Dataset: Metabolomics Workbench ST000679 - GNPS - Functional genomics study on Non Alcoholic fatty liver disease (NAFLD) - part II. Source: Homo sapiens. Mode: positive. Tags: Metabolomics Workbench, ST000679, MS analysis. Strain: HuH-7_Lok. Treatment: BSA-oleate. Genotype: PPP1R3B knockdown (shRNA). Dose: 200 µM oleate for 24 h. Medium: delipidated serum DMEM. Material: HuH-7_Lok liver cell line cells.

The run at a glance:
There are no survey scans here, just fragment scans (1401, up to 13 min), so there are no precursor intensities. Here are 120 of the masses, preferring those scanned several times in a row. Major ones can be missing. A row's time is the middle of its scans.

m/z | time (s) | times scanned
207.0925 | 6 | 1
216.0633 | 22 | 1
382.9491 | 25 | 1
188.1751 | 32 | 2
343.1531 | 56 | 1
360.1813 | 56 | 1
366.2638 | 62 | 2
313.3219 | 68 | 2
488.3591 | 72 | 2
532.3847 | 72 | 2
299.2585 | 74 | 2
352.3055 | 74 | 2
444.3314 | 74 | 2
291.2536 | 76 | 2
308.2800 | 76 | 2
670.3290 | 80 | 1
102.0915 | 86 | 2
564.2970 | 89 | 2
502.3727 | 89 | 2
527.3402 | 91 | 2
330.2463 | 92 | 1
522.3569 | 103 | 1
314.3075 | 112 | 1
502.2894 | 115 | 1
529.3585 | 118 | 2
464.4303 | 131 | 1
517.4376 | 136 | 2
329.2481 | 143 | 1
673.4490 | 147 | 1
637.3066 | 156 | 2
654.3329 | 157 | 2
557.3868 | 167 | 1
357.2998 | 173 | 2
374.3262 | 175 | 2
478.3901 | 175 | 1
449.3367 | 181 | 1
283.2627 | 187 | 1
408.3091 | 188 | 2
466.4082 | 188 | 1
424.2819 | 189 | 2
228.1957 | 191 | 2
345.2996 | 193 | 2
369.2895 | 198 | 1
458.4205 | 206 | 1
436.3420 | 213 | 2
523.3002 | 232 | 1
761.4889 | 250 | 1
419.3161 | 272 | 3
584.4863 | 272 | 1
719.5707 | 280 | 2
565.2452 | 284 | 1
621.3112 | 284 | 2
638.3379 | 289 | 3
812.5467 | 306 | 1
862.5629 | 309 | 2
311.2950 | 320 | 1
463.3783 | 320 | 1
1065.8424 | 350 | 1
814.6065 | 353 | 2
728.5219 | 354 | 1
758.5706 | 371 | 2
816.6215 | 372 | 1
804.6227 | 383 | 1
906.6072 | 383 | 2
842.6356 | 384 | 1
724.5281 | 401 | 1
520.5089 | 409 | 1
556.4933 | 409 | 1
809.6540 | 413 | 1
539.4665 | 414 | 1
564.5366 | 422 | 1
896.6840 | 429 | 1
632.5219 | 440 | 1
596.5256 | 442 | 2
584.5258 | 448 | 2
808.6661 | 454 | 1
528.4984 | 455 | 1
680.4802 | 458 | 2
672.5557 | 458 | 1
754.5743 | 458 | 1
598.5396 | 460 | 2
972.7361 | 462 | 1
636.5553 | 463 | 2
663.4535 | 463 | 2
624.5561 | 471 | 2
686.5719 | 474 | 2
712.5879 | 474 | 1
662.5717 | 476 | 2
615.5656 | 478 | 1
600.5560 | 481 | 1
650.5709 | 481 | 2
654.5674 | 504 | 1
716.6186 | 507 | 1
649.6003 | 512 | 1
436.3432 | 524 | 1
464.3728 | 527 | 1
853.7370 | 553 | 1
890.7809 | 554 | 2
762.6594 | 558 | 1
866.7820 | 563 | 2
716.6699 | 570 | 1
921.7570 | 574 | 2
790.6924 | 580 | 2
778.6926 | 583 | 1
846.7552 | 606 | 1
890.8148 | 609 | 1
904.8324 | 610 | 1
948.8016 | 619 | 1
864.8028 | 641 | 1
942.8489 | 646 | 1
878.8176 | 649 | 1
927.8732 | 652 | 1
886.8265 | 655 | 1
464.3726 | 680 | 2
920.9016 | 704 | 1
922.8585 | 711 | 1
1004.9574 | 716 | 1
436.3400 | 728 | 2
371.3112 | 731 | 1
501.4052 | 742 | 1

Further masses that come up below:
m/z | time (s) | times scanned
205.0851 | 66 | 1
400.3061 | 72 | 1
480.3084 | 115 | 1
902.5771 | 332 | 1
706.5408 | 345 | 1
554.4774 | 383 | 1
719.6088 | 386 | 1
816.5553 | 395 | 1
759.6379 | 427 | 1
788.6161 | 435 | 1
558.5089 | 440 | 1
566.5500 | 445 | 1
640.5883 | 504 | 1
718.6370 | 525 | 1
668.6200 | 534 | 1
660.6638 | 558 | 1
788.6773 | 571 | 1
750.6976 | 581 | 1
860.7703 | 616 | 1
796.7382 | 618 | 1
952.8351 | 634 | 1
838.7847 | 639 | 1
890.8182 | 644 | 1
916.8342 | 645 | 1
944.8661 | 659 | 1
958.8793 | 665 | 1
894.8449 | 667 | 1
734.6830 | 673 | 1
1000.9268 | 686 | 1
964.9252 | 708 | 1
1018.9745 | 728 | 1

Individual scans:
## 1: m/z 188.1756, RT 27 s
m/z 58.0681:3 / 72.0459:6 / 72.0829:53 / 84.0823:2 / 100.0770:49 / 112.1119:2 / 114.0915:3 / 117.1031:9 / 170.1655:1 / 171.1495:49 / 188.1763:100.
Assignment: Level 2: N1-Acetylspermidine | C9H21N3O | [M+H]+ | CC(=O)NCCCNCCCCN. Compound class: Carboximidic acids and derivatives.
Peak assignments:
  112.1119 C7H14N+ (loss of C2H8N2O)
  114.0915 C6H12NO+ (loss of C3H10N2)
  117.1031 C5H13N2O+ from *NCCCNC(C)=O
  170.1655 C9H20N3+ (loss of H2O)
  171.1495 C9H19N2O+ (loss of NH3)
  188.1763 precursor

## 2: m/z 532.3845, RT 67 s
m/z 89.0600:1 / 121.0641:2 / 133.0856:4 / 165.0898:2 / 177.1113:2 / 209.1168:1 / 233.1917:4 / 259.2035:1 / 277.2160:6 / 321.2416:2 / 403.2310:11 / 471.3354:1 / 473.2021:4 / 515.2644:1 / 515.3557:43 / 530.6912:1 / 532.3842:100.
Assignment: [M+NH4]+ of C28H50O8, probably CC(C)(C)CC(C)(C)c1ccc(OCCOCCOCCOCCOCCOCCOCCO)cc1. Confidence 0.73. Likely class: Benzene and substituted derivatives.
Peak assignments:
  277.2160 C18H29O2+ from *CCOCCOc1ccc(C(C)(C)CC(C)(C)C)cc1
  403.2310 C20H35O8+ from *c1ccc(OCCOCCOCCOCCOCCOCCOCCO)cc1
  515.3557 C28H51O8+ (loss of NH3)
  532.3842 precursor
Ranked candidates for C28H50O8 [M+NH4]+:
  CC(C)(C)CC(C)(C)c1ccc(OCCOCCOCCOCCOCCOCCOCCO)cc1: 0.73
  CCCCCC(C)(C)c1ccc(OCCOCCOCCOCCOCCOCCOCCO)cc1: 0.03
  none of these: 0.24

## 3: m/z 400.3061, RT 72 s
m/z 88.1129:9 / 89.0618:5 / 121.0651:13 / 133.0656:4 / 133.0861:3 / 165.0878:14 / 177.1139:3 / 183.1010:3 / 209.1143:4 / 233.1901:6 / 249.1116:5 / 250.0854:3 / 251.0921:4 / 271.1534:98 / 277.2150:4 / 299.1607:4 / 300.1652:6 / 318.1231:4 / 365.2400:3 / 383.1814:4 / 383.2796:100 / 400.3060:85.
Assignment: Tentatively Triton X-45(n=4), CC(C)(C)CC(C)(C)c1ccc(OCCOCCOCCOCCO)cc1 (C22H38O5, [M+NH4]+). Confidence 0.68. Likely class: Benzene and substituted derivatives.
Peak assignments:
  121.0651 C8H9O+
  133.0656 C9H9O+
  271.1534 C14H23O5+ (loss of C8H19N)
  383.2796 C22H39O5+ (loss of NH3)
  400.3060 precursor
Ranked candidates for C22H38O5 [M+NH4]+:
  Triton X-45(n=4), CC(C)(C)CC(C)(C)c1ccc(OCCOCCOCCOCCO)cc1: 0.68
  CCCCCC(C)(C)c1ccc(OCCOCCOCCOCCO)cc1: 0.03
  none of these: 0.29

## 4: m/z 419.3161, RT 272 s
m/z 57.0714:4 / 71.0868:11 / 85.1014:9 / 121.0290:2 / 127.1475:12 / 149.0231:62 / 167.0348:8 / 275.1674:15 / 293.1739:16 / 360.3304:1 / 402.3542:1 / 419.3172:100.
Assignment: [M+H]+ of C26H42O4; probably Diisononyl phthalate, CC(C)CCCCCCOC(=O)c1ccccc1C(=O)OCCCCCCC(C)C or a near isomer. Confidence 0.76. Likely class: Benzene and substituted derivatives.
Peak assignments:
  85.1014 C6H13+
  127.1475 C9H19+
  149.0231 C8H5O3+
  167.0348 C8H7O4+
  293.1739 C17H25O4+ (loss of C9H18)
  419.3172 precursor

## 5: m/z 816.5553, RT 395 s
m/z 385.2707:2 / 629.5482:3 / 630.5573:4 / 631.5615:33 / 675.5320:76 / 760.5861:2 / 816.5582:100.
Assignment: Fragments are those of a phosphatidylethanolamine. Mass fits PE 42:8, C47H78NO8P, as [M+H]+. Sum composition; the individual chains are not resolved.

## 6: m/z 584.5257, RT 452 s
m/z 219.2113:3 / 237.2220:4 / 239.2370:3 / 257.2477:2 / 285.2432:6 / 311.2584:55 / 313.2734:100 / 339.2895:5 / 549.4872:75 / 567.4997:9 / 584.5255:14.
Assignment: DG 16:0_16:1, C35H66O5, [M+NH4]+; diacylglycerol by its class-specific fragments.
Peak assignments:
  285.2432 C17H33O3+
  311.2584 C19H35O3+
  313.2734 C19H37O3+
  339.2895 C21H39O3+
  549.4872 C35H65O4+ (loss of H2O + NH3)
  567.4997 C35H67O5+ (loss of NH3)
  584.5255 precursor

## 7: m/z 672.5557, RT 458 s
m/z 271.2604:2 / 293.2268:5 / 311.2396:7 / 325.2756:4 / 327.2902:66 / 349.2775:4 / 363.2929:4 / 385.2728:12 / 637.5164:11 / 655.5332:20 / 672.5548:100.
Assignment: Lipid: DG 17:0_22:6 (C42H70O5, [M+NH4]+).
Peak assignments:
  293.2268 C22H29+
  325.2756 C20H37O3+
  327.2902 C20H39O3+
  385.2728 C25H37O3+
  637.5164 C42H69O4+ (loss of H2O + NH3)
  655.5332 C42H71O5+ (loss of NH3)
  672.5548 precursor

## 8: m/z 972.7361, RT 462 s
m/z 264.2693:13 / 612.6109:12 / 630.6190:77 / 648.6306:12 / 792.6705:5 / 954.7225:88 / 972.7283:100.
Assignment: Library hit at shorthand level: Hex2Cer 18:1;O2/24:1 | C54H101NO13 | [M+H]+. (dihexosylceramide).
Peak assignments:
  264.2693 C18H34N+
  612.6109 C42H78NO+
  630.6190 C42H80NO2+
  954.7225 C54H100NO12+ (loss of H2O)
  972.7283 precursor

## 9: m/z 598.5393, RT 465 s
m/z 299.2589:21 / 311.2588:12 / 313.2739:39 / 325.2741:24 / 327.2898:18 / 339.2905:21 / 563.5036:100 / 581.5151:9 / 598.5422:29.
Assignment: Fragments are those of a diacylglycerol. Mass fits DG 33:1, C36H68O5, as [M+NH4]+.
Peak assignments:
  299.2589 C18H35O3+
  311.2588 C19H35O3+
  313.2739 C19H37O3+
  325.2741 C20H37O3+
  327.2898 C20H39O3+
  339.2905 C21H39O3+
  563.5036 C36H67O4+ (loss of H2O + NH3)
  581.5151 C36H69O5+ (loss of NH3)
  598.5422 precursor

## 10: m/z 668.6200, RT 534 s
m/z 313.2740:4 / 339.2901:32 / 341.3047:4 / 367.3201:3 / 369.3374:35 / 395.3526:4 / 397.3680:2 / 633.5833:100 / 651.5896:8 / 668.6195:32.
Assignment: Fragments are those of a diacylglycerol. Mass fits DG 18:1_20:0, C41H78O5, as [M+NH4]+.
Peak assignments:
  313.2740 C19H37O3+
  339.2901 C21H39O3+
  369.3374 C23H45O3+
  395.3526 C25H47O3+
  633.5833 C41H77O4+ (loss of H2O + NH3)
  651.5896 C41H79O5+ (loss of NH3)
  668.6195 precursor

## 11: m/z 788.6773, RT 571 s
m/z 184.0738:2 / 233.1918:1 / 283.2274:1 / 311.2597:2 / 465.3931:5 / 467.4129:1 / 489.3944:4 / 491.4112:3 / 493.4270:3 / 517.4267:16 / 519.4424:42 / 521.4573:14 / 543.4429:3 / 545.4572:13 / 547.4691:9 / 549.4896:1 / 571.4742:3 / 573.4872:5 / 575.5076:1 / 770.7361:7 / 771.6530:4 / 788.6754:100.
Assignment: Level 3: TG 46:4 | C49H86O6 | [M+NH4]+.
Peak assignments:
  465.3931 C29H53O4+
  489.3944 C31H53O4+
  491.4112 C31H55O4+
  493.4270 C31H57O4+
  517.4267 C33H57O4+
  519.4424 C33H59O4+
  521.4573 C33H61O4+
  543.4429 C35H59O4+
  545.4572 C35H61O4+
  571.4742 C37H63O4+
  573.4872 C37H65O4+
  771.6530 C49H87O6+ (loss of NH3)
  788.6754 precursor

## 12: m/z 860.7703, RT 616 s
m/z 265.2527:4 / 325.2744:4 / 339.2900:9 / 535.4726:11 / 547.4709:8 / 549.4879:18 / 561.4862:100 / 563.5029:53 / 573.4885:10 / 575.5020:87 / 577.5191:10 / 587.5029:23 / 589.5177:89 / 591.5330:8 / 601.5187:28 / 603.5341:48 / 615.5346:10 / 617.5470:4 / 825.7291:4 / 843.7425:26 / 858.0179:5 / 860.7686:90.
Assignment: Level 3: TG 51:3 | C54H98O6 | [M+NH4]+.
Peak assignments:
  265.2527 C18H33O+
  339.2900 C21H39O3+
  535.4726 C34H63O4+
  547.4709 C35H63O4+
  549.4879 C35H65O4+
  561.4862 C36H65O4+
  563.5029 C36H67O4+
  573.4885 C37H65O4+
  575.5020 C37H67O4+
  577.5191 C37H69O4+
  587.5029 C38H67O4+
  589.5177 C38H69O4+
  591.5330 C38H71O4+
  601.5187 C39H69O4+
  603.5341 C39H71O4+
  615.5346 C40H71O4+
  825.7291 C54H97O5+ (loss of H2O + NH3)
  843.7425 C54H99O6+ (loss of NH3)
  860.7686 precursor

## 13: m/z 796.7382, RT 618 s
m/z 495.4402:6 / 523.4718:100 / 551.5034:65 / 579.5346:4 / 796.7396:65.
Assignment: Level 3: TG 46:0 | C49H94O6 | [M+NH4]+.
Peak assignments:
  495.4402 C31H59O4+
  523.4718 C33H63O4+
  551.5034 C35H67O4+
  796.7396 precursor

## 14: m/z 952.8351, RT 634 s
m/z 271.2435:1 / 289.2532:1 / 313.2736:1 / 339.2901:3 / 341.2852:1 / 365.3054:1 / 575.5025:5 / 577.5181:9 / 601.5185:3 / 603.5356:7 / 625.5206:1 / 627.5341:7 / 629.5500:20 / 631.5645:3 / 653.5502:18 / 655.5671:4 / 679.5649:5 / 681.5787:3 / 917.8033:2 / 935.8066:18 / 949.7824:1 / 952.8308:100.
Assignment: Lipid: TG 58:6 (C61H106O6, [M+NH4]+).
Peak assignments:
  271.2435 C20H31+
  289.2532 C20H33O+
  339.2901 C21H39O3+
  341.2852 C24H37O+
  365.3054 C23H41O3+
  575.5025 C37H67O4+
  577.5181 C37H69O4+
  601.5185 C39H69O4+
  603.5356 C39H71O4+
  625.5206 C41H69O4+
  627.5341 C41H71O4+
  629.5500 C41H73O4+
  631.5645 C41H75O4+
  653.5502 C43H73O4+
  655.5671 C43H75O4+
  679.5649 C45H75O4+
  681.5787 C45H77O4+
  935.8066 C61H107O6+ (loss of NH3)
  952.8308 precursor

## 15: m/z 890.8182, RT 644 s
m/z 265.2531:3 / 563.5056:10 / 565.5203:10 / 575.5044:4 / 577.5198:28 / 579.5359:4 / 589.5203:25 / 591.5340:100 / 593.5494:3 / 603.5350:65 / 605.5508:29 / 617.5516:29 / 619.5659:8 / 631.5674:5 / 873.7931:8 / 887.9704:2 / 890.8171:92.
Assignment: Level 3: TG 53:2 | C56H104O6 | [M+NH4]+.
Peak assignments:
  563.5056 C36H67O4+
  565.5203 C36H69O4+
  577.5198 C37H69O4+
  589.5203 C38H69O4+
  591.5340 C38H71O4+
  603.5350 C39H71O4+
  605.5508 C39H73O4+
  617.5516 C40H73O4+
  619.5659 C40H75O4+
  631.5674 C41H75O4+
  873.7931 C56H105O6+ (loss of NH3)
  890.8171 precursor

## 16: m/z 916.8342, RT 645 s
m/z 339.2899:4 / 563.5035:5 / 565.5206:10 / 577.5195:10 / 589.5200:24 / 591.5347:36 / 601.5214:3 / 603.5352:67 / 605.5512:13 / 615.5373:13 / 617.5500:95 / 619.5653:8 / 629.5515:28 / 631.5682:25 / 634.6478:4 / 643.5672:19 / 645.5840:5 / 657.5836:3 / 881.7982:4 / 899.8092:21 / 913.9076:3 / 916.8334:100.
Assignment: Lipid: TG 55:3 (C58H106O6, [M+NH4]+).
Peak assignments:
  563.5035 C36H67O4+
  565.5206 C36H69O4+
  577.5195 C37H69O4+
  589.5200 C38H69O4+
  591.5347 C38H71O4+
  603.5352 C39H71O4+
  605.5512 C39H73O4+
  615.5373 C40H71O4+
  617.5500 C40H73O4+
  619.5653 C40H75O4+
  629.5515 C41H73O4+
  631.5682 C41H75O4+
  643.5672 C42H75O4+
  645.5840 C42H77O4+
  899.8092 C58H107O6+ (loss of NH3)
  916.8334 precursor

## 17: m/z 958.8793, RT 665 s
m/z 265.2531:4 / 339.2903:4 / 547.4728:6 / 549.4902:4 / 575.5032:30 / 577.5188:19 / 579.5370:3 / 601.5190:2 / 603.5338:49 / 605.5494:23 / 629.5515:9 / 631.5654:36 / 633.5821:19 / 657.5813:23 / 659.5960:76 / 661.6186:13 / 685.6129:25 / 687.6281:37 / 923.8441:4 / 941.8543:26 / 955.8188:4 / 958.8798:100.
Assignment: triacylglycerol; TG 58:3; C61H112O6; [M+NH4]+.
Peak assignments:
  265.2531 C18H33O+
  339.2903 C21H39O3+
  547.4728 C35H63O4+
  549.4902 C35H65O4+
  575.5032 C37H67O4+
  577.5188 C37H69O4+
  603.5338 C39H71O4+
  605.5494 C39H73O4+
  629.5515 C41H73O4+
  631.5654 C41H75O4+
  633.5821 C41H77O4+
  657.5813 C43H77O4+
  659.5960 C43H79O4+
  685.6129 C45H81O4+
  687.6281 C45H83O4+
  923.8441 C61H111O5+ (loss of H2O + NH3)
  941.8543 C61H113O6+ (loss of NH3)
  958.8798 precursor

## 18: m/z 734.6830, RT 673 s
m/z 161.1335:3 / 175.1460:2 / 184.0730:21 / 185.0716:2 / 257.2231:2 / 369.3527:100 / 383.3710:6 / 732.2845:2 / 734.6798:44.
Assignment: CE 23:3, C50H84O2, [M+NH4]+; cholesteryl ester by its class-specific fragments. Double-bond position and branching are not determined.
Peak assignments:
  369.3527 C27H45+
  734.6798 precursor

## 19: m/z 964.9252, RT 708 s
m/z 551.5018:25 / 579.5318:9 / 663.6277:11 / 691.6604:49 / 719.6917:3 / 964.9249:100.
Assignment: Lipid: TG 58:0 (C61H118O6, [M+NH4]+).
Peak assignments:
  551.5018 C35H67O4+
  579.5318 C37H71O4+
  663.6277 C43H83O4+
  691.6604 C45H87O4+
  719.6917 C47H91O4+
  964.9249 precursor

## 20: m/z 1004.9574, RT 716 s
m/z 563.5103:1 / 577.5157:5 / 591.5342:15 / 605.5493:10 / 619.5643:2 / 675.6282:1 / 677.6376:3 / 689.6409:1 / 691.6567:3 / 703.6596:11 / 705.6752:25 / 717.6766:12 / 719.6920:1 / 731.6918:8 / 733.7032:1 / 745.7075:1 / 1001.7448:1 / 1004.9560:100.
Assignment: [M+NH4]+ of TG 61:1, C64H122O6 (rule-based lipid annotation).
Peak assignments:
  591.5342 C38H71O4+
  605.5493 C39H73O4+
  619.5643 C40H75O4+
  689.6409 C45H85O4+
  691.6567 C45H87O4+
  703.6596 C46H87O4+
  705.6752 C46H89O4+
  717.6766 C47H89O4+
  719.6920 C47H91O4+
  731.6918 C48H91O4+
  1004.9560 precursor

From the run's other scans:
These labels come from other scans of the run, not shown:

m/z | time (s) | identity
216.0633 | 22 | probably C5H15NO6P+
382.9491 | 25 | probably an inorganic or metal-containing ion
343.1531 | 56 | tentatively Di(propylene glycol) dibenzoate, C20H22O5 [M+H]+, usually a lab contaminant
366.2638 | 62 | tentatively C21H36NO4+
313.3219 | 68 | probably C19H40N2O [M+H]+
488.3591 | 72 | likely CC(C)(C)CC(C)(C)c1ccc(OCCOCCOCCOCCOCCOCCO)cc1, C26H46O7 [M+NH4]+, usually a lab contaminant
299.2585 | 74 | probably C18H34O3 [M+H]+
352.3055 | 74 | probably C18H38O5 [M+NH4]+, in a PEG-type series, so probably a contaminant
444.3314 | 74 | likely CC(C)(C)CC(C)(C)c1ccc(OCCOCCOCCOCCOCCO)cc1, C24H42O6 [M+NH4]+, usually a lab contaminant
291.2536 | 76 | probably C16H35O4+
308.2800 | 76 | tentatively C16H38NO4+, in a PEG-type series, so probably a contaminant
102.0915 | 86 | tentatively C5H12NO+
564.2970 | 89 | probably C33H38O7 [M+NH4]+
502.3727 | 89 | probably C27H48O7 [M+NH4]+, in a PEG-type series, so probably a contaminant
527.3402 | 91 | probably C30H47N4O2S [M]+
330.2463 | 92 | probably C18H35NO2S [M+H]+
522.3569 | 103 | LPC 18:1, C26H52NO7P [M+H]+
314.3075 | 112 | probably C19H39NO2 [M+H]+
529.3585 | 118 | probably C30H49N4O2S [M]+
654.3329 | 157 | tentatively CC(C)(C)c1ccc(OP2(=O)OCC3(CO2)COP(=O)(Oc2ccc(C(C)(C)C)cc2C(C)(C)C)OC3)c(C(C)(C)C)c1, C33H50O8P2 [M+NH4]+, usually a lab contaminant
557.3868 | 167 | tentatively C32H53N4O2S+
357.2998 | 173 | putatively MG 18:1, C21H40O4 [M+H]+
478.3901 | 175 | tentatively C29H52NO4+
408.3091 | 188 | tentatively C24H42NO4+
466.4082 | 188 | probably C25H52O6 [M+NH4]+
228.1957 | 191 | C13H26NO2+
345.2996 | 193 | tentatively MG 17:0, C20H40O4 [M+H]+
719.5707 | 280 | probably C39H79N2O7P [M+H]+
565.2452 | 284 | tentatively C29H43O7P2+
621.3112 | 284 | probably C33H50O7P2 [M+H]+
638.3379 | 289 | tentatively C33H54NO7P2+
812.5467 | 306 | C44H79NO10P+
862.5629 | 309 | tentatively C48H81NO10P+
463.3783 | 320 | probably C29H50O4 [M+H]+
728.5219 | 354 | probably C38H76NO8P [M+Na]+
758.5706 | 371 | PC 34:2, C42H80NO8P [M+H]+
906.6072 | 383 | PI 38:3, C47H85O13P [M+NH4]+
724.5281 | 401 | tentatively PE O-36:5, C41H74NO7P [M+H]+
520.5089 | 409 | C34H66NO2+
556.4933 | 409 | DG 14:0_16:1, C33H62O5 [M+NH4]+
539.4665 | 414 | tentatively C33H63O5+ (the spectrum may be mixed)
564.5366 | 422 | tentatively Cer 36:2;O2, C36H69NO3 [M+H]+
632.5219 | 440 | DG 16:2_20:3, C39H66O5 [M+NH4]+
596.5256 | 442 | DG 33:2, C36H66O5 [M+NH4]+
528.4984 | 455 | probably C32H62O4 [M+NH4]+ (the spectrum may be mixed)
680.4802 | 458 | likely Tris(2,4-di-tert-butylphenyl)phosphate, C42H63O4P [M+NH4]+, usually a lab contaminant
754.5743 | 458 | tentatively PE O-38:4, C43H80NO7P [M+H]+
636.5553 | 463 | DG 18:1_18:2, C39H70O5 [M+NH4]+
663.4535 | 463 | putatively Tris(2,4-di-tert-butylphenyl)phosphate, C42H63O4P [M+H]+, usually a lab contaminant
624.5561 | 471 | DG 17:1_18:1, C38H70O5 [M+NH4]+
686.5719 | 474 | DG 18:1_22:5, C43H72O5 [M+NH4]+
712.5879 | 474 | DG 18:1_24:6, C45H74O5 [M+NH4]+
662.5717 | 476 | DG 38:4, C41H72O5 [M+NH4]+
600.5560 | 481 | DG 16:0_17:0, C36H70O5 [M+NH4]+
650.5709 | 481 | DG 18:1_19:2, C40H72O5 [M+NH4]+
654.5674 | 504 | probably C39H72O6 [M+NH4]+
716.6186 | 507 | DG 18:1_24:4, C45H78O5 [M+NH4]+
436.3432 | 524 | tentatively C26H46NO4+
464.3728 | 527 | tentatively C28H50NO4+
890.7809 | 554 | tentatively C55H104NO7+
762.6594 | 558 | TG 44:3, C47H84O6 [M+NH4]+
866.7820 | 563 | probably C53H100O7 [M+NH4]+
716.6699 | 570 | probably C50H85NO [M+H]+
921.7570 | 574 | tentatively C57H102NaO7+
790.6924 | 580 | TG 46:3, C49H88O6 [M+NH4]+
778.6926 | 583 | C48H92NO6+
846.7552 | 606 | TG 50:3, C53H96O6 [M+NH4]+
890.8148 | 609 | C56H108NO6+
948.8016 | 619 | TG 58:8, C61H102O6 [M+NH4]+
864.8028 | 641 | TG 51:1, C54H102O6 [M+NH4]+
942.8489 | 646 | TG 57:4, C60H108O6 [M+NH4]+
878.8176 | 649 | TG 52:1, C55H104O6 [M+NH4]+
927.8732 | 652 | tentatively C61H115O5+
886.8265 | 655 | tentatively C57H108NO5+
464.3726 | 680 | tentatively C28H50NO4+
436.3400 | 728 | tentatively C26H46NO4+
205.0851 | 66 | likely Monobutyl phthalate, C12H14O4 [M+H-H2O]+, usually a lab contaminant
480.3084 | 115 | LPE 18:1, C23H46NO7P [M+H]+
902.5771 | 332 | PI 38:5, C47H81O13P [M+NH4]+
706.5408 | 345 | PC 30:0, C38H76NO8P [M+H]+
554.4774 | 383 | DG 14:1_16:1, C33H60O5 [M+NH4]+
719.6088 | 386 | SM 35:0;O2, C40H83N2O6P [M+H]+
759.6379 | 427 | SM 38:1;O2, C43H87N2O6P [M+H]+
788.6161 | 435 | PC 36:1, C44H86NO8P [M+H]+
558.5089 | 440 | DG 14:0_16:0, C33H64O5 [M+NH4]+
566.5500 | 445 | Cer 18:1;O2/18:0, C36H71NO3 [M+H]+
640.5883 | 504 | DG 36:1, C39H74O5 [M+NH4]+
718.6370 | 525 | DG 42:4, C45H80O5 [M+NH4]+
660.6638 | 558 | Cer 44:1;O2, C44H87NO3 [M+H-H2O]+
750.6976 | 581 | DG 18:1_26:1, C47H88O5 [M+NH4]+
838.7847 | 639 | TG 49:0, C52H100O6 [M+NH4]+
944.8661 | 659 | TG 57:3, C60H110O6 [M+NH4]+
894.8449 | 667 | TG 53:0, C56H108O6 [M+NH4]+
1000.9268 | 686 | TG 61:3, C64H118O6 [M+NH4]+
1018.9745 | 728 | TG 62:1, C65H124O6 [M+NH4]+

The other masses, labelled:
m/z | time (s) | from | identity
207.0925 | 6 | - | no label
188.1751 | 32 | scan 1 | putatively N1-Acetylspermidine, C9H21N3O [M+H]+
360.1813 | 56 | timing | probably [M+NH4]+ of the molecule that gives 343.1531 (tentatively Di(propylene glycol) dibenzoate), usually a lab contaminant
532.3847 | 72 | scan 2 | likely CC(C)(C)CC(C)(C)c1ccc(OCCOCCOCCOCCOCCOCCOCCO)cc1, C28H50O8 [M+NH4]+, usually a lab contaminant
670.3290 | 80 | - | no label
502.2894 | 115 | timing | probably [M+Na]+ of the molecule that gives 480.3084 (LPE 18:1)
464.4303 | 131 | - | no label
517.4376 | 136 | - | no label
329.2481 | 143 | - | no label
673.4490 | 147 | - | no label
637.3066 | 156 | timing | probably [M+H]+ of the molecule that gives 654.3329 (C33H50O8P2), usually a lab contaminant
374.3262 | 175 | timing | probably [M+NH4]+ of the molecule that gives 357.2998 (putatively MG 18:1)
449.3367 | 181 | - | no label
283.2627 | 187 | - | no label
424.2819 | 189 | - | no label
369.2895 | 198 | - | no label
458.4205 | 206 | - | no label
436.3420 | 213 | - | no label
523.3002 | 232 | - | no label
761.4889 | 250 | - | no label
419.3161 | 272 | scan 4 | likely Diisononyl phthalate or an isomer, C26H42O4 [M+H]+, usually a lab contaminant
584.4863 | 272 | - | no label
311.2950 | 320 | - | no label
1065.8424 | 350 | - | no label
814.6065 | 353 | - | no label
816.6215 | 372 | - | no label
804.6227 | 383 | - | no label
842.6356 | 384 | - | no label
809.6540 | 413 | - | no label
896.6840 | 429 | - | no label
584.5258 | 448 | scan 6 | DG 16:0_16:1, C35H66O5 [M+NH4]+
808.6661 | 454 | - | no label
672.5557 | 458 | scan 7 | DG 17:0_22:6, C42H70O5 [M+NH4]+
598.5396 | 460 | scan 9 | DG 33:1, C36H68O5 [M+NH4]+
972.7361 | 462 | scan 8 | putatively Hex2Cer 18:1;O2/24:1, C54H101NO13 [M+H]+
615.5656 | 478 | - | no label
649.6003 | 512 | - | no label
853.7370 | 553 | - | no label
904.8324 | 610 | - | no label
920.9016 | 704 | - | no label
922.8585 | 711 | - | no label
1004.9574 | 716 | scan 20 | TG 61:1, C64H122O6 [M+NH4]+
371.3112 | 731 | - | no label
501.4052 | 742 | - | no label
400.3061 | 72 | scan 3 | tentatively Triton X-45(n=4), C22H38O5 [M+NH4]+, usually a lab contaminant
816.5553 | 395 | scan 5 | PE 42:8, C47H78NO8P [M+H]+
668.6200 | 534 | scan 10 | DG 18:1_20:0, C41H78O5 [M+NH4]+
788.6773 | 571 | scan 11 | TG 46:4, C49H86O6 [M+NH4]+
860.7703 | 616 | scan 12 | TG 51:3, C54H98O6 [M+NH4]+
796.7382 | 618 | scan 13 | TG 46:0, C49H94O6 [M+NH4]+
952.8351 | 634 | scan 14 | TG 58:6, C61H106O6 [M+NH4]+
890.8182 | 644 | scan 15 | TG 53:2, C56H104O6 [M+NH4]+
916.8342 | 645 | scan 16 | TG 55:3, C58H106O6 [M+NH4]+
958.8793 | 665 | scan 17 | TG 58:3, C61H112O6 [M+NH4]+
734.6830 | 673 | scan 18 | CE 23:3, C50H84O2 [M+NH4]+
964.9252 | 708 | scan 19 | TG 58:0, C61H118O6 [M+NH4]+

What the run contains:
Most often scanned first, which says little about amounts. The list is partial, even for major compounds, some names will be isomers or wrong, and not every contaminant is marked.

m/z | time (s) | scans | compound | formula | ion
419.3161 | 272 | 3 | likely Diisononyl phthalate or an isomer, usually a lab contaminant | C26H42O4 | [M+H]+
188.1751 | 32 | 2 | putatively N1-Acetylspermidine | C9H21N3O | [M+H]+
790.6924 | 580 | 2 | TG 46:3 | C49H88O6 | [M+NH4]+
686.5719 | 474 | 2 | DG 18:1_22:5 | C43H72O5 | [M+NH4]+
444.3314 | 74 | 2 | likely CC(C)(C)CC(C)(C)c1ccc(OCCOCCOCCOCCOCCO)cc1, usually a lab contaminant | C24H42O6 | [M+NH4]+
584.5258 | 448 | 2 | DG 16:0_16:1 | C35H66O5 | [M+NH4]+
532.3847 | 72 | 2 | likely CC(C)(C)CC(C)(C)c1ccc(OCCOCCOCCOCCOCCOCCOCCO)cc1, usually a lab contaminant | C28H50O8 | [M+NH4]+
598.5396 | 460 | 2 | DG 33:1 | C36H68O5 | [M+NH4]+
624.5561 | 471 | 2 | DG 17:1_18:1 | C38H70O5 | [M+NH4]+
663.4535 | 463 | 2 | putatively Tris(2,4-di-tert-butylphenyl)phosphate, usually a lab contaminant | C42H63O4P | [M+H]+
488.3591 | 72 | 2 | likely CC(C)(C)CC(C)(C)c1ccc(OCCOCCOCCOCCOCCOCCO)cc1, usually a lab contaminant | C26H46O7 | [M+NH4]+
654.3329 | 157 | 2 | tentatively CC(C)(C)c1ccc(OP2(=O)OCC3(CO2)COP(=O)(Oc2ccc(C(C)(C)C)cc2C(C)(C)C)OC3)c(C(C)(C)C)c1, usually a lab contaminant | C33H50O8P2 | [M+NH4]+
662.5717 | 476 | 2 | DG 38:4 | C41H72O5 | [M+NH4]+
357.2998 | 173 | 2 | putatively MG 18:1 | C21H40O4 | [M+H]+
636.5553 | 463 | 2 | DG 18:1_18:2 | C39H70O5 | [M+NH4]+
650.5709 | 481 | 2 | DG 18:1_19:2 | C40H72O5 | [M+NH4]+
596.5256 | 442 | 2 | DG 33:2 | C36H66O5 | [M+NH4]+
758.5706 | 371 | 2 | PC 34:2 | C42H80NO8P | [M+H]+
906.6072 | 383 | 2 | PI 38:3 | C47H85O13P | [M+NH4]+
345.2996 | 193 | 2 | tentatively MG 17:0 | C20H40O4 | [M+H]+
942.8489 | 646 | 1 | TG 57:4 | C60H108O6 | [M+NH4]+
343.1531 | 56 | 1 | tentatively Di(propylene glycol) dibenzoate, usually a lab contaminant | C20H22O5 | [M+H]+
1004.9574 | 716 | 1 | TG 61:1 | C64H122O6 | [M+NH4]+
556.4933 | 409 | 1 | DG 14:0_16:1 | C33H62O5 | [M+NH4]+
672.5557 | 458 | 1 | DG 17:0_22:6 | C42H70O5 | [M+NH4]+
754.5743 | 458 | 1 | tentatively PE O-38:4 | C43H80NO7P | [M+H]+
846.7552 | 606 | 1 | TG 50:3 | C53H96O6 | [M+NH4]+
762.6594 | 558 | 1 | TG 44:3 | C47H84O6 | [M+NH4]+
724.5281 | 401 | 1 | tentatively PE O-36:5 | C41H74NO7P | [M+H]+
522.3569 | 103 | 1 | LPC 18:1 | C26H52NO7P | [M+H]+
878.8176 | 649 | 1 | TG 52:1 | C55H104O6 | [M+NH4]+
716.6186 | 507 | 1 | DG 18:1_24:4 | C45H78O5 | [M+NH4]+
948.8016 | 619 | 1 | TG 58:8 | C61H102O6 | [M+NH4]+
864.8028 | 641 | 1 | TG 51:1 | C54H102O6 | [M+NH4]+
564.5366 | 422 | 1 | tentatively Cer 36:2;O2 | C36H69NO3 | [M+H]+
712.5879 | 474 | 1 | DG 18:1_24:6 | C45H74O5 | [M+NH4]+
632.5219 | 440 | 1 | DG 16:2_20:3 | C39H66O5 | [M+NH4]+
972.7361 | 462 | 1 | putatively Hex2Cer 18:1;O2/24:1 | C54H101NO13 | [M+H]+
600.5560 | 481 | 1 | DG 16:0_17:0 | C36H70O5 | [M+NH4]+
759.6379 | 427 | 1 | SM 38:1;O2 | C43H87N2O6P | [M+H]+
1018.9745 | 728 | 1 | TG 62:1 | C65H124O6 | [M+NH4]+
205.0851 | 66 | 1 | likely Monobutyl phthalate, usually a lab contaminant | C12H14O4 | [M+H-H2O]+
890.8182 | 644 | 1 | TG 53:2 | C56H104O6 | [M+NH4]+
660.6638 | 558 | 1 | Cer 44:1;O2 | C44H87NO3 | [M+H-H2O]+
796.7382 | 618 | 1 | TG 46:0 | C49H94O6 | [M+NH4]+
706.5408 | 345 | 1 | PC 30:0 | C38H76NO8P | [M+H]+
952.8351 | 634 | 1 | TG 58:6 | C61H106O6 | [M+NH4]+
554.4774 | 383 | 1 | DG 14:1_16:1 | C33H60O5 | [M+NH4]+
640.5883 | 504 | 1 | DG 36:1 | C39H74O5 | [M+NH4]+
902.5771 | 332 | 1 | PI 38:5 | C47H81O13P | [M+NH4]+
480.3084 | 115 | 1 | LPE 18:1 | C23H46NO7P | [M+H]+
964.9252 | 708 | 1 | TG 58:0 | C61H118O6 | [M+NH4]+
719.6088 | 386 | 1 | SM 35:0;O2 | C40H83N2O6P | [M+H]+
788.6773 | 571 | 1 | TG 46:4 | C49H86O6 | [M+NH4]+
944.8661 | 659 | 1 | TG 57:3 | C60H110O6 | [M+NH4]+
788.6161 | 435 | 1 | PC 36:1 | C44H86NO8P | [M+H]+
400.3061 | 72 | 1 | tentatively Triton X-45(n=4), usually a lab contaminant | C22H38O5 | [M+NH4]+
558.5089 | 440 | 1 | DG 14:0_16:0 | C33H64O5 | [M+NH4]+
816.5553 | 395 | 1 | PE 42:8 | C47H78NO8P | [M+H]+
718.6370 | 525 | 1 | DG 42:4 | C45H80O5 | [M+NH4]+
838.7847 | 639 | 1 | TG 49:0 | C52H100O6 | [M+NH4]+
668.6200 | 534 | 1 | DG 18:1_20:0 | C41H78O5 | [M+NH4]+
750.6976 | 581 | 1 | DG 18:1_26:1 | C47H88O5 | [M+NH4]+
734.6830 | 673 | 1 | CE 23:3 | C50H84O2 | [M+NH4]+
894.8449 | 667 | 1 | TG 53:0 | C56H108O6 | [M+NH4]+
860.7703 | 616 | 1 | TG 51:3 | C54H98O6 | [M+NH4]+
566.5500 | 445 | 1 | Cer 18:1;O2/18:0 | C36H71NO3 | [M+H]+
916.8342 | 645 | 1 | TG 55:3 | C58H106O6 | [M+NH4]+
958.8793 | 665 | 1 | TG 58:3 | C61H112O6 | [M+NH4]+
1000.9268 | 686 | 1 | TG 61:3 | C64H118O6 | [M+NH4]+